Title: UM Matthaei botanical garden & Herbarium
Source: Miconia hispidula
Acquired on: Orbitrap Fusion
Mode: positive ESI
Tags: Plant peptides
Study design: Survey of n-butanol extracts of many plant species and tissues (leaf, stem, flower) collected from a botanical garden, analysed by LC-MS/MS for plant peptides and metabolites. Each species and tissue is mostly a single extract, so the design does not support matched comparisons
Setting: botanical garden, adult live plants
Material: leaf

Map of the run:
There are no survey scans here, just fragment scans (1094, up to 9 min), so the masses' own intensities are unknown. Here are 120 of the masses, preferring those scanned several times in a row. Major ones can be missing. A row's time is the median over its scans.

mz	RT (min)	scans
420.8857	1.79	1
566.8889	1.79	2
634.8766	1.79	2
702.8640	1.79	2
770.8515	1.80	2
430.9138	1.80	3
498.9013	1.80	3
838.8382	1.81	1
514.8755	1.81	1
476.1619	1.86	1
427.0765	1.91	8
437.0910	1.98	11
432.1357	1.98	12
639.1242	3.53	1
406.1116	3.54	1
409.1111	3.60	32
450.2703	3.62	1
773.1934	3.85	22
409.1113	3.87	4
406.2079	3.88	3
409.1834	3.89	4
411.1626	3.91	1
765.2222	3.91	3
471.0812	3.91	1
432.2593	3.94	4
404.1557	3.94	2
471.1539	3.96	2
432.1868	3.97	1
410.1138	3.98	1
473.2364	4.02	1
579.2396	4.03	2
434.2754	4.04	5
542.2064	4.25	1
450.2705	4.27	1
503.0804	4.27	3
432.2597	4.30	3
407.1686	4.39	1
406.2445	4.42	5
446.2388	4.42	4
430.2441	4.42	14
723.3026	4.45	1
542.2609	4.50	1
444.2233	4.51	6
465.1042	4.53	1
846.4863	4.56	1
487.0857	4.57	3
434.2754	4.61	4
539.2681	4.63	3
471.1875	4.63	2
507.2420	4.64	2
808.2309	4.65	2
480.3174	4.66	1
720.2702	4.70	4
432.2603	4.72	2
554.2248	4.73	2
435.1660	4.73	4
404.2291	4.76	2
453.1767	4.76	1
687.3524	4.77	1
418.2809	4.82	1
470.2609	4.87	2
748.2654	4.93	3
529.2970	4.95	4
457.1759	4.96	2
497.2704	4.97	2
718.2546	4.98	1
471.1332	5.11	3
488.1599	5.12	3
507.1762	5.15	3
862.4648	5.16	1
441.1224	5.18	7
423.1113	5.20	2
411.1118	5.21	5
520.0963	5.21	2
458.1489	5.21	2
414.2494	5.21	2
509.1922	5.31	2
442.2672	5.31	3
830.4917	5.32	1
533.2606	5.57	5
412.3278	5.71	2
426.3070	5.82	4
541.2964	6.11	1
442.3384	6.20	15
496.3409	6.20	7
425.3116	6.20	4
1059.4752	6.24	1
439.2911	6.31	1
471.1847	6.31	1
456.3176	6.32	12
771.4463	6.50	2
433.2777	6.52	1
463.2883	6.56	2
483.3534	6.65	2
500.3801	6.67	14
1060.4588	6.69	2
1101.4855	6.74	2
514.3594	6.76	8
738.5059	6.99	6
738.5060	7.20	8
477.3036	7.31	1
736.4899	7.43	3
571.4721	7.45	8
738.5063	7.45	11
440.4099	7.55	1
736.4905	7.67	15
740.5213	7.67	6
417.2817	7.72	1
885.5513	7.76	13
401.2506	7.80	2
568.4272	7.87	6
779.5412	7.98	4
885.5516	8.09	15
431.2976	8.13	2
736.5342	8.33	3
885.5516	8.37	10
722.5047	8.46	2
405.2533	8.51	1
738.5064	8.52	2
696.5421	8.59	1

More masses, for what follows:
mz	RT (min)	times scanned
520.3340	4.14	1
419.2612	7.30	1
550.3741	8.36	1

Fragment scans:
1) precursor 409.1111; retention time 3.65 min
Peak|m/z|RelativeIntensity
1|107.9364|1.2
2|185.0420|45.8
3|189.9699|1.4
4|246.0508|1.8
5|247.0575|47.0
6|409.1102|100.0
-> Peaks explained: 247.0575 C11H12NaO5+, 185.0420 C6H10NaO5+. Ion C17H22NaO10+, likely [M+Na]+ of C17H22O10; structure open. Likely class: Organooxygen compounds.
Ranked candidates for C17H22O10 [M+Na]+: Sinapic acid O-glucoside, COc1cc(C=CC(=O)O)cc(OC)c1OC1OC(CO)C(O)C(O)C1O (0.48); Sinapoylhexoside, COc1cc(C=CC(=O)OC2OC(CO)C(O)C(O)C2O)cc(OC)c1O (0.03); something else (0.49)

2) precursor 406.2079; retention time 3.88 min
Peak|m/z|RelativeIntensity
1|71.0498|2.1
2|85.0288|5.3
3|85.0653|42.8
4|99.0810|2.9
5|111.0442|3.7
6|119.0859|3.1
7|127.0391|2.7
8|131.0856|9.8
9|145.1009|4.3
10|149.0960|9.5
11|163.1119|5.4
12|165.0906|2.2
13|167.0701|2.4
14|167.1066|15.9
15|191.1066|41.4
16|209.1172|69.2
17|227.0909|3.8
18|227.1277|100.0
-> Putatively 12:4+3O fatty acyl hexoside (C18H28O9, [M+NH4]+): O=C(O)CC1CCC(=O)C1CC=CCCOC1OC(CO)C(O)C(O)C1O Regioisomers cannot be ruled out by MS2. Belongs to Lipids and lipid-like molecules > Fatty Acyls.

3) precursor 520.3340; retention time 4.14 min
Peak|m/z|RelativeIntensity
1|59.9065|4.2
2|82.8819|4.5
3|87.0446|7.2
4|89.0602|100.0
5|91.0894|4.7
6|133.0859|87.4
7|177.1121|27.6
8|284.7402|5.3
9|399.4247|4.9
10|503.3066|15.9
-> Fragments: 133.0859 C6H13O3+, 89.0602 C4H9O2+. Level 2: undecaethylene glycol | C22H46O12 | [M+NH4]+ | OCCOCCOCCOCCOCCOCCOCCOCCOCCOCCOCCO. (Organic oxygen compounds / Organooxygen compounds)

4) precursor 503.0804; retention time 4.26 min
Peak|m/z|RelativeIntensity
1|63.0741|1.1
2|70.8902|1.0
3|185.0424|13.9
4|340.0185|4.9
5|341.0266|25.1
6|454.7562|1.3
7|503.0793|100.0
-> Tentatively Myricetin-3-O-galactoside, O=c1c(OC2OC(CO)C(O)C(O)C2O)c(-c2cc(O)c(O)c(O)c2)oc2cc(O)cc(O)c12 or a related isomer (C21H20O13, [M+Na]+). Likely class: Flavonoids.

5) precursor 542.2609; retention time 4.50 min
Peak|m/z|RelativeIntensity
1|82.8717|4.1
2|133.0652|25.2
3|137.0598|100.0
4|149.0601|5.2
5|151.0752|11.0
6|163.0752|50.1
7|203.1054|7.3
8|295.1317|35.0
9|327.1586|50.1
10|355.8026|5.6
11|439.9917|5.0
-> Assigned product ions: 163.0752 C10H11O2+, 151.0752 C9H11O2+, 149.0601 C9H9O2+, 137.0598 C8H9O2+, 133.0652 C9H9O+. Tentatively Secoisolariciresinol monoglucoside, COc1cc(CC(CO)C(COC2OC(CO)C(O)C(O)C2O)Cc2ccc(O)c(OC)c2)ccc1O or a related isomer (C26H36O11, [M+NH4]+). Likely class: Lignan glycosides.

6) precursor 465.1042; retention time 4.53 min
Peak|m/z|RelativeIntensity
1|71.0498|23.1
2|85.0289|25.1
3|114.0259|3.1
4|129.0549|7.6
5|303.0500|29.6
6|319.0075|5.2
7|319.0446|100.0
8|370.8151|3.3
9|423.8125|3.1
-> [M+H]+, C21H20O12, o1c(-c2cc(O)c(O)c(O)c2)c(OC2OC(C)C(O)C(O)C2O)c(=O)c2c(O)cc(O)cc12, Myricitrin [level 2] Isomers are not excluded. Belongs to Phenylpropanoids and polyketides > Flavonoids.

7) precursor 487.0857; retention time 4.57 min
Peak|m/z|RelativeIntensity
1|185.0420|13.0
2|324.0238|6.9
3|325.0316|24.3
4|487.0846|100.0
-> Comes out with scan 6, and the two masses fit one molecule, C21H20O12, as [M+H]+ there and [M+Na]+ here. Going by this scan only: Tentatively Hyperoside, O=c1c(OC2OC(CO)C(O)C(O)C2O)c(-c2ccc(O)c(O)c2)oc2cc(O)cc(O)c12 or a related isomer (C21H20O12, [M+Na]+). Likely class: Flavonoids.

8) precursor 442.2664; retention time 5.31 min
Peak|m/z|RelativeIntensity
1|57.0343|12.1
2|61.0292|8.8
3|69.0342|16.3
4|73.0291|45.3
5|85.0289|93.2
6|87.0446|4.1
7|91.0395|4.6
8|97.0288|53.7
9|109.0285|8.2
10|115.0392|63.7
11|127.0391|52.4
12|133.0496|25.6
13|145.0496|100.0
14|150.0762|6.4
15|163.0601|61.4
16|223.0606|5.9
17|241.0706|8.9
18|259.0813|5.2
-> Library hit: 2-octoxy-6-[[(2S,3R,4S,5R)-3,4,5-trihydroxyoxan-2-yl]oxymethyl]oxane-3,4,5-triol; C19H36O10; [M+NH4]+; CCCCCCCCOC1OC(COC2OCC(O)C(O)C2O)C(O)C(O)C1O. Stereochemistry is not determined. Class: Fatty Acyls.

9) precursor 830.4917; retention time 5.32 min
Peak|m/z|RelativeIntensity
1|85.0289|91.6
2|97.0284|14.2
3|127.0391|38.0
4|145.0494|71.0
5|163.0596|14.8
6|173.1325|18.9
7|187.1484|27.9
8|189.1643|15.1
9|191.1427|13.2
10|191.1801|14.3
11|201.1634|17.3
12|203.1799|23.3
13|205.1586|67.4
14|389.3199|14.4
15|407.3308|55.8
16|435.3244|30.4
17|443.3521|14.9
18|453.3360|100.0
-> Tentatively CC1(C)CCC2(C(=O)OC3OC(CO)C(O)C(O)C3OC3OC(CO)C(O)C(O)C3O)CCC3(C)C(=CCC4C5(C)CC(O)C(O)C(C)(C)C5CCC43C)C2C1O or a related isomer (C42H68O15, [M+NH4]+). Likely class: Prenol lipids.
Ranked candidates for C42H68O15 [M+NH4]+: CC1(C)CCC2(C(=O)OC3OC(CO)C(O)C(O)C3OC3OC(CO)C(O)C(O)C3O)CCC3(C)C(=CCC4C5(C)CC(O)C(O)C(C)(C)C5CCC43C)C2C1O (0.33); CC1(C)CCC2(C(=O)OC3OC(COC4OC(CO)C(O)C(O)C4O)C(O)C(O)C3O)CCC3(C)C(=CCC4C5(C)CC(O)C(O)C(C)(C)C5CCC43C)C2C1O (0.03); something else (0.64)

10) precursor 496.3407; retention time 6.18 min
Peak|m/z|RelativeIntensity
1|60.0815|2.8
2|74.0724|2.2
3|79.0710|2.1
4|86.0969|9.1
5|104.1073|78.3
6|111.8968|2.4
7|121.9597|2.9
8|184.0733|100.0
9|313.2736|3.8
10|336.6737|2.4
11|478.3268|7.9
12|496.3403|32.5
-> Lipid: LPC 16:0 (C24H50NO7P, [M+H]+). The spectrum gives chain length, not branching or attachment site.

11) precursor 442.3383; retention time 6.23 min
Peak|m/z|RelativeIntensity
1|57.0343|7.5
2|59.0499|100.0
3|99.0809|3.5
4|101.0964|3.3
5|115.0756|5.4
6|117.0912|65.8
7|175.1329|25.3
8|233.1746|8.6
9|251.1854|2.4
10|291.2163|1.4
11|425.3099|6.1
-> [M+NH4]+ of C21H44O8, probably PPG (7), CC(O)COC(C)COC(C)COC(C)COC(C)COC(C)COC(C)CO. Likely class: Organooxygen compounds.
Ranked candidates for C21H44O8 [M+NH4]+: PPG (7), CC(O)COC(C)COC(C)COC(C)COC(C)COC(C)COC(C)CO (0.86); CC(O)COCC(C)OCC(C)OCC(C)OCC(C)OCC(C)OCC(C)O (0.03); something else (0.11)

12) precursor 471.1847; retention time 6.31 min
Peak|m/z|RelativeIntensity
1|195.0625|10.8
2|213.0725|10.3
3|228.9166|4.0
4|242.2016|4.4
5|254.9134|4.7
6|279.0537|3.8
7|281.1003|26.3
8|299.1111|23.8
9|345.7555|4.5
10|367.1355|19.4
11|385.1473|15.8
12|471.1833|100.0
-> [M+Na]+ of C20H32O11, probably CC(O)CC(=O)OC(C)CC(=O)OC(C)CC(=O)OC(C)CC(=O)OC(C)CC(=O)O.
Ranked candidates for C20H32O11 [M+Na]+: CC(O)CC(=O)OC(C)CC(=O)OC(C)CC(=O)OC(C)CC(=O)OC(C)CC(=O)O (0.77); something else (0.23)

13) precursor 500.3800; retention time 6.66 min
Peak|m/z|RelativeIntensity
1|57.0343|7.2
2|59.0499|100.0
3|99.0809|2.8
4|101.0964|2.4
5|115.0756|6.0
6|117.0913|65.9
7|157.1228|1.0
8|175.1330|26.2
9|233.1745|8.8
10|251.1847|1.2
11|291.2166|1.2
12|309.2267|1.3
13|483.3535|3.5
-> Assigned ions: 233.1745 C12H25O4+, 175.1330 C9H19O3+, 117.0913 C6H13O2+, 115.0756 C6H11O2+, 59.0499 C3H7O+, 57.0343 C3H5O+. [M+NH4]+ of C24H50O9, probably PPG (8), CC(O)COC(C)COC(C)COC(C)COC(C)COC(C)COC(C)COC(C)CO. Likely class: Organooxygen compounds.
Ranked candidates for C24H50O9 [M+NH4]+: PPG (8), CC(O)COC(C)COC(C)COC(C)COC(C)COC(C)COC(C)COC(C)CO (0.72); CC(O)COC(C)COC(C)COC(C)COCC(C)OCC(C)OCC(C)OCC(C)O (0.06); something else (0.22)

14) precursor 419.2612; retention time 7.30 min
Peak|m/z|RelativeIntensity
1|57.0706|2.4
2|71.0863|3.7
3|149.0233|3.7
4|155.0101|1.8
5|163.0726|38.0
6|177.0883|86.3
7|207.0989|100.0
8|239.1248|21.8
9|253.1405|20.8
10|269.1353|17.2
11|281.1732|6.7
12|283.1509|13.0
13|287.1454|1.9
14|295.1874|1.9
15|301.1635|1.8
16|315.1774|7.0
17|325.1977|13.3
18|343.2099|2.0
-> Assigned ions: 253.1405 C9H21N2O6+, 239.1248 C8H19N2O6+, 177.0883 C7H9N6+. Tentatively COCCN(COC)c1nc(N(CCOC)COC)nc(N(COC)COC)n1 or a related isomer (C17H34N6O6, [M+H]+).
Ranked candidates for C17H34N6O6 [M+H]+: COCCN(COC)c1nc(N(CCOC)COC)nc(N(COC)COC)n1 (0.41); something else (0.59)

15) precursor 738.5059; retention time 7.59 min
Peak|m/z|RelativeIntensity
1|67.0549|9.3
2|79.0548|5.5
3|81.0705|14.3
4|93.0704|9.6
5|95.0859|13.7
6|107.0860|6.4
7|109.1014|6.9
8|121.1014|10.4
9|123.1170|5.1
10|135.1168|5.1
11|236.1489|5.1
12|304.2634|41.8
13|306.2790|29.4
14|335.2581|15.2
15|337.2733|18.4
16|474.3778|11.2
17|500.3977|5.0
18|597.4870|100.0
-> PE 36:5, C41H72NO8P, [M+H]+; phosphatidylethanolamine by its class-specific fragments. Sum composition; the individual chains are not resolved.

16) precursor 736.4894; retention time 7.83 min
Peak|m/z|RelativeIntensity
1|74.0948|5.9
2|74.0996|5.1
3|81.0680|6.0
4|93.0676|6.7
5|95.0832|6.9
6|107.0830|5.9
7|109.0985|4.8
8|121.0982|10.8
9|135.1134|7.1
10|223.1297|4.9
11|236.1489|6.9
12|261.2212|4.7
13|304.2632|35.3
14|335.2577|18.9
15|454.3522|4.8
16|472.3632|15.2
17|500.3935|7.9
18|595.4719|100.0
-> Fragments: 335.2577 C21H35O3+, 304.2632 C20H34NO+. Fragments are those of a phosphatidylethanolamine. Mass fits PE 36:6, C41H70NO8P, as [M+H]+. Sum composition; the individual chains are not resolved.

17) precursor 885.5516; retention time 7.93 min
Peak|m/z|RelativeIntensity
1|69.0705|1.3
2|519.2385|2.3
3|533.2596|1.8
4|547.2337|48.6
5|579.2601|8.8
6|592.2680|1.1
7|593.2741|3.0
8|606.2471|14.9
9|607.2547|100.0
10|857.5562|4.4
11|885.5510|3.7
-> Tentatively Pheophytin-b, C=Cc1c(C)c2cc3nc(c4c5[nH]c(cc6nc(cc1[nH]2)C(C=O)=C6CC)c(C)c5C(=O)C4C(=O)OC)C(CCC(=O)OCC=C(C)CCCC(C)CCCC(C)CCCC(C)C)C3C or a related isomer (C55H72N4O6, [M+H]+).

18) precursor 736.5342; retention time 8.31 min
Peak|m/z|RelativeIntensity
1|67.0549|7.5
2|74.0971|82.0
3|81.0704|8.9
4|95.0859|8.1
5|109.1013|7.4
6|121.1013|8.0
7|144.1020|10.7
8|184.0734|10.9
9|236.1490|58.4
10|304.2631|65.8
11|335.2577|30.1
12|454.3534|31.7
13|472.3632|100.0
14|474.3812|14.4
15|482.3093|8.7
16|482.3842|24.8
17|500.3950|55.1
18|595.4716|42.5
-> A weak lead: HexCer 34:2;O3, C40H75NO9, [M+Na]+. This ion alone may not settle the call.

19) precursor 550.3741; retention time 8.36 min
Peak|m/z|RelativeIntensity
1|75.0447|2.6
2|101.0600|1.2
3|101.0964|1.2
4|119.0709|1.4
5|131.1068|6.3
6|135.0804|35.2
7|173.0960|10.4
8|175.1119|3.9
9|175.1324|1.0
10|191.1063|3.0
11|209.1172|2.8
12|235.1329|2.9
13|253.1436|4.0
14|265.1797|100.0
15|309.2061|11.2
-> [M+NH4]+ of C31H48O7; best candidate, uncertain: CCCCOCCOCC(O)COc1ccc(C(C)(C)c2ccc(OCC(O)COCCCC)cc2)cc1. Likely class: Benzene and substituted derivatives.
Ranked candidates for C31H48O7 [M+NH4]+: CCCCOCCOCC(O)COc1ccc(C(C)(C)c2ccc(OCC(O)COCCCC)cc2)cc1 (0.65); CC(C)COCCOCC(O)COc1ccc(C(C)(C)c2ccc(OCC(O)COCC(C)C)cc2)cc1 (in silico) (0.03); something else (0.32)

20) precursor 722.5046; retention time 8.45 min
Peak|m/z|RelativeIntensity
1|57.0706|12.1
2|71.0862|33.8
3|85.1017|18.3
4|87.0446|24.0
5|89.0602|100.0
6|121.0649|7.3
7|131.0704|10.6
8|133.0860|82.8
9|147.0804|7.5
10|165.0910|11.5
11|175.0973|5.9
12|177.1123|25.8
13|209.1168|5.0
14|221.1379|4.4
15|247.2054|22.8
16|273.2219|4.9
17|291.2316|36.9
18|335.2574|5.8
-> Tentatively CCCCCCCCCc1ccc(OCCOCCOCCOCCOCCOCCOCCOCCOCCOCCOCCO)cc1 or a related isomer (C37H68O12, [M+NH4]+). Likely class: Phenol ethers.
Ranked candidates for C37H68O12 [M+NH4]+: CCCCCCCCCc1ccc(OCCOCCOCCOCCOCCOCCOCCOCCOCCOCCOCCO)cc1 (0.37); CCCCCCC(C)(C)c1ccc(OCCOCCOCCOCCOCCOCCOCCOCCOCCOCCOCCO)cc1 (0.11); CCC(C)CCC(CC)c1ccc(OCCOCCOCCOCCOCCOCCOCCOCCOCCOCCOCCO)cc1 (0.06); something else (0.46)

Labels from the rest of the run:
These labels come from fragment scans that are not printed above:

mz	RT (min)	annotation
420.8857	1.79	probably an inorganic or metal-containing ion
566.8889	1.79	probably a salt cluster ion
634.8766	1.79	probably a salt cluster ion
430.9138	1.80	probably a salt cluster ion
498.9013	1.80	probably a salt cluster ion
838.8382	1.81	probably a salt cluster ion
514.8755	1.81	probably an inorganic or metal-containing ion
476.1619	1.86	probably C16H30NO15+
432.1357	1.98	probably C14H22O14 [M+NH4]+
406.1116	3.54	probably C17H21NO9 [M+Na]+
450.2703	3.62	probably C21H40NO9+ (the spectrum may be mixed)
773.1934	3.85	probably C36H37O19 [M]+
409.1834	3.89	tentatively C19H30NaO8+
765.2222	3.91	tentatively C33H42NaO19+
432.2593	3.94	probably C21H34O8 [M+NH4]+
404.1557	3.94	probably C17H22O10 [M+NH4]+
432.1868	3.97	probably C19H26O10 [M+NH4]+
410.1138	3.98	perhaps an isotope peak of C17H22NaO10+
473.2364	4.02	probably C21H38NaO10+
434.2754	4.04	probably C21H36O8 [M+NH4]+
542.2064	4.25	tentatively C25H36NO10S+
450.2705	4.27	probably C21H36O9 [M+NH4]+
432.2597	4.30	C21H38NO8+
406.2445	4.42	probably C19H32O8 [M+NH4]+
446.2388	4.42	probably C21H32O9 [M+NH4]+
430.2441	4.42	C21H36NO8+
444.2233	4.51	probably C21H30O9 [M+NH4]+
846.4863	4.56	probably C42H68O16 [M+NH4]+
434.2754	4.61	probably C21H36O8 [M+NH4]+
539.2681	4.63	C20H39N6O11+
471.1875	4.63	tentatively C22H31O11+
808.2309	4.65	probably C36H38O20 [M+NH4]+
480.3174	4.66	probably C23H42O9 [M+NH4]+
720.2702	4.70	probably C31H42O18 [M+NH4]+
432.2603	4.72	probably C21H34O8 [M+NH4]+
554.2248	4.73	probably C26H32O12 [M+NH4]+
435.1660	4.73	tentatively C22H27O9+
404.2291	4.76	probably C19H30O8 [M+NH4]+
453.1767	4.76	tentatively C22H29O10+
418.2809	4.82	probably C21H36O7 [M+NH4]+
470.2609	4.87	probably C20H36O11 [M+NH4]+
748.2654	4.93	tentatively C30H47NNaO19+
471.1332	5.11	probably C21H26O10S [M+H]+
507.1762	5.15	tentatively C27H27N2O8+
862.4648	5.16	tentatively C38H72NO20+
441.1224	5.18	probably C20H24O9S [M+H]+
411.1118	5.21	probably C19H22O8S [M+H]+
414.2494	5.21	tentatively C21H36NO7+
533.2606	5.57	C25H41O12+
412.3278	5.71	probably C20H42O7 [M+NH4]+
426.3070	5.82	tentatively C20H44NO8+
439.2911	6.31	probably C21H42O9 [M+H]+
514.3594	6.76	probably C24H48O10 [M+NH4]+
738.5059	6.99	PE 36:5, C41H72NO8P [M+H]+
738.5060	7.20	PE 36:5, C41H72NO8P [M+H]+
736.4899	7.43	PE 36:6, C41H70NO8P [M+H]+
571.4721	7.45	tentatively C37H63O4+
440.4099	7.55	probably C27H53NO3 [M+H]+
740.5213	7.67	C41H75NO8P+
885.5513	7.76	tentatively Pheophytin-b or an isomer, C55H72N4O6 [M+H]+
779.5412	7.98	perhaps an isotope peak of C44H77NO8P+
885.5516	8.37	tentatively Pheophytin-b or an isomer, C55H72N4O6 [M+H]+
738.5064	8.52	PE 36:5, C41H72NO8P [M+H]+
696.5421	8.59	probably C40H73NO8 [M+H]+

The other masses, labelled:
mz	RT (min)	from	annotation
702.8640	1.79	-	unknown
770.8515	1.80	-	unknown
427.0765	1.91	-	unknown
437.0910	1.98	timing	probably [M+Na]+ of the molecule that gives 432.1357 (C14H22O14)
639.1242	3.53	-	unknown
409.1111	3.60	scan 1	probably C17H22O10 [M+Na]+
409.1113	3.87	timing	probably [M+Na]+ of the molecule that gives 404.1557 (C17H22O10)
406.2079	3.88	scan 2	putatively 12:4+3O fatty acyl hexoside or an isomer, C18H28O9 [M+NH4]+
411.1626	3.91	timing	probably [M+Na]+ of the molecule that gives 406.2079 (putatively 12:4+3O fatty acyl hexoside or an isomer)
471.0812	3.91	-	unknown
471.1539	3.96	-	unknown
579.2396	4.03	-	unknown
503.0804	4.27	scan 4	tentatively Myricetin-3-O-galactoside or an isomer, C21H20O13 [M+Na]+
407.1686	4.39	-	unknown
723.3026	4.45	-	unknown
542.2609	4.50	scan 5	tentatively Secoisolariciresinol monoglucoside or an isomer, C26H36O11 [M+NH4]+
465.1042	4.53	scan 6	putatively Myricitrin or an isomer, C21H20O12 [M+H]+
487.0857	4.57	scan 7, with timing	tentatively Hyperoside or an isomer, C21H20O12 [M+Na]+, though it may just be [M+Na]+ of the molecule that gives 465.1042 (putatively Myricitrin or an isomer)
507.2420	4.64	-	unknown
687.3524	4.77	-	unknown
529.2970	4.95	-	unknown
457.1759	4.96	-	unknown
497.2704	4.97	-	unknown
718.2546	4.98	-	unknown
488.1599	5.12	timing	probably [M+NH4]+ of the molecule that gives 471.1332 (C21H26O10S)
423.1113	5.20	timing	probably [M+H-H2O]+ of the molecule that gives 441.1224 (C20H24O9S)
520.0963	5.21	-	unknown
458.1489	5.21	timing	probably [M+NH4]+ of the molecule that gives 441.1224 (C20H24O9S)
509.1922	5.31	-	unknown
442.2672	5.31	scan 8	putatively 2-octoxy-6-[[(2S,3R,4S,5R)-3,4,5-trihydroxyoxan-2-yl]oxymethyl]oxane-3,4,5-triol or an isomer, C19H36O10 [M+NH4]+
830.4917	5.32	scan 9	tentatively CC1(C)CCC2(C(=O)OC3OC(CO)C(O)C(O)C3OC3OC(CO)C(O)C(O)C3O)CCC3(C)C(=CCC4C5(C)CC(O)C(O)C(C)(C)C5CCC43C)C2C1O or an isomer, C42H68O15 [M+NH4]+
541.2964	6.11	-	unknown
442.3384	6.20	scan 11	likely PPG (7), C21H44O8 [M+NH4]+, usually a lab contaminant
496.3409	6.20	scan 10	LPC 16:0, C24H50NO7P [M+H]+
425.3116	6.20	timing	probably [M+H]+ of the molecule that gives 442.3384 (likely PPG (7)), usually a lab contaminant
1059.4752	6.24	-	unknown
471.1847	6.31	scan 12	likely CC(O)CC(=O)OC(C)CC(=O)OC(C)CC(=O)OC(C)CC(=O)OC(C)CC(=O)O, C20H32O11 [M+Na]+
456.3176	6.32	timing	probably [M+NH4]+ of the molecule that gives 439.2911 (C21H42O9)
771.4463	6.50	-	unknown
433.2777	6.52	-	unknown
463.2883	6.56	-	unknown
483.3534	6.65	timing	probably [M+H]+ of the molecule that gives 500.3801 (likely PPG (8)), usually a lab contaminant
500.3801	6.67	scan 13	likely PPG (8), C24H50O9 [M+NH4]+, usually a lab contaminant
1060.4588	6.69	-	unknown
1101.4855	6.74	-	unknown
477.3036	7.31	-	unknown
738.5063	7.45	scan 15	PE 36:5, C41H72NO8P [M+H]+
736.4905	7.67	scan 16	PE 36:6, C41H70NO8P [M+H]+
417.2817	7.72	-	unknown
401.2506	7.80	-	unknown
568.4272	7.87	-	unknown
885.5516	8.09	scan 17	tentatively Pheophytin-b or an isomer, C55H72N4O6 [M+H]+
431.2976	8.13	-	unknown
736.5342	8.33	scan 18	tentatively HexCer 34:2;O3, C40H75NO9 [M+Na]+
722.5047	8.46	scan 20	tentatively CCCCCCCCCc1ccc(OCCOCCOCCOCCOCCOCCOCCOCCOCCOCCOCCO)cc1 or an isomer, C37H68O12 [M+NH4]+, usually a lab contaminant
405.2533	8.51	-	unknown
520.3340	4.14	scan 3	putatively undecaethylene glycol, C22H46O12 [M+NH4]+, usually a lab contaminant
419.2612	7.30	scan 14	tentatively COCCN(COC)c1nc(N(CCOC)COC)nc(N(COC)COC)n1 or an isomer, C17H34N6O6 [M+H]+, usually a lab contaminant
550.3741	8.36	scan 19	tentatively CCCCOCCOCC(O)COc1ccc(C(C)(C)c2ccc(OCC(O)COCCCC)cc2)cc1, C31H48O7 [M+NH4]+, usually a lab contaminant

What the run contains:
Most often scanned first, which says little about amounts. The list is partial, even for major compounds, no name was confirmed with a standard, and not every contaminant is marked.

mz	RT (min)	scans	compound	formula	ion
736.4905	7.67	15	PE 36:6	C41H70NO8P	[M+H]+
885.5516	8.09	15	tentatively Pheophytin-b or an isomer	C55H72N4O6	[M+H]+
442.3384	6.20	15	likely PPG (7), usually a lab contaminant	C21H44O8	[M+NH4]+
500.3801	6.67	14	likely PPG (8), usually a lab contaminant	C24H50O9	[M+NH4]+
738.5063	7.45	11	PE 36:5	C41H72NO8P	[M+H]+
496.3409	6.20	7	LPC 16:0	C24H50NO7P	[M+H]+
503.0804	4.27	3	tentatively Myricetin-3-O-galactoside or an isomer	C21H20O13	[M+Na]+
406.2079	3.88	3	putatively 12:4+3O fatty acyl hexoside or an isomer	C18H28O9	[M+NH4]+
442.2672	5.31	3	putatively 2-octoxy-6-[[(2S,3R,4S,5R)-3,4,5-trihydroxyoxan-2-yl]oxymethyl]oxane-3,4,5-triol or an isomer	C19H36O10	[M+NH4]+
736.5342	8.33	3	tentatively HexCer 34:2;O3	C40H75NO9	[M+Na]+
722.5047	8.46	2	tentatively CCCCCCCCCc1ccc(OCCOCCOCCOCCOCCOCCOCCOCCOCCOCCOCCO)cc1 or an isomer, usually a lab contaminant	C37H68O12	[M+NH4]+
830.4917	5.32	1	tentatively CC1(C)CCC2(C(=O)OC3OC(CO)C(O)C(O)C3OC3OC(CO)C(O)C(O)C3O)CCC3(C)C(=CCC4C5(C)CC(O)C(O)C(C)(C)C5CCC43C)C2C1O or an isomer	C42H68O15	[M+NH4]+
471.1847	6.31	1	likely CC(O)CC(=O)OC(C)CC(=O)OC(C)CC(=O)OC(C)CC(=O)OC(C)CC(=O)O	C20H32O11	[M+Na]+
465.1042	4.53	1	putatively Myricitrin or an isomer	C21H20O12	[M+H]+
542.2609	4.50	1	tentatively Secoisolariciresinol monoglucoside or an isomer	C26H36O11	[M+NH4]+
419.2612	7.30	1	tentatively COCCN(COC)c1nc(N(CCOC)COC)nc(N(COC)COC)n1 or an isomer, usually a lab contaminant	C17H34N6O6	[M+H]+
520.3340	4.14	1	putatively undecaethylene glycol, usually a lab contaminant	C22H46O12	[M+NH4]+
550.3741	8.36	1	tentatively CCCCOCCOCC(O)COc1ccc(C(C)(C)c2ccc(OCC(O)COCCCC)cc2)cc1, usually a lab contaminant	C31H48O7	[M+NH4]+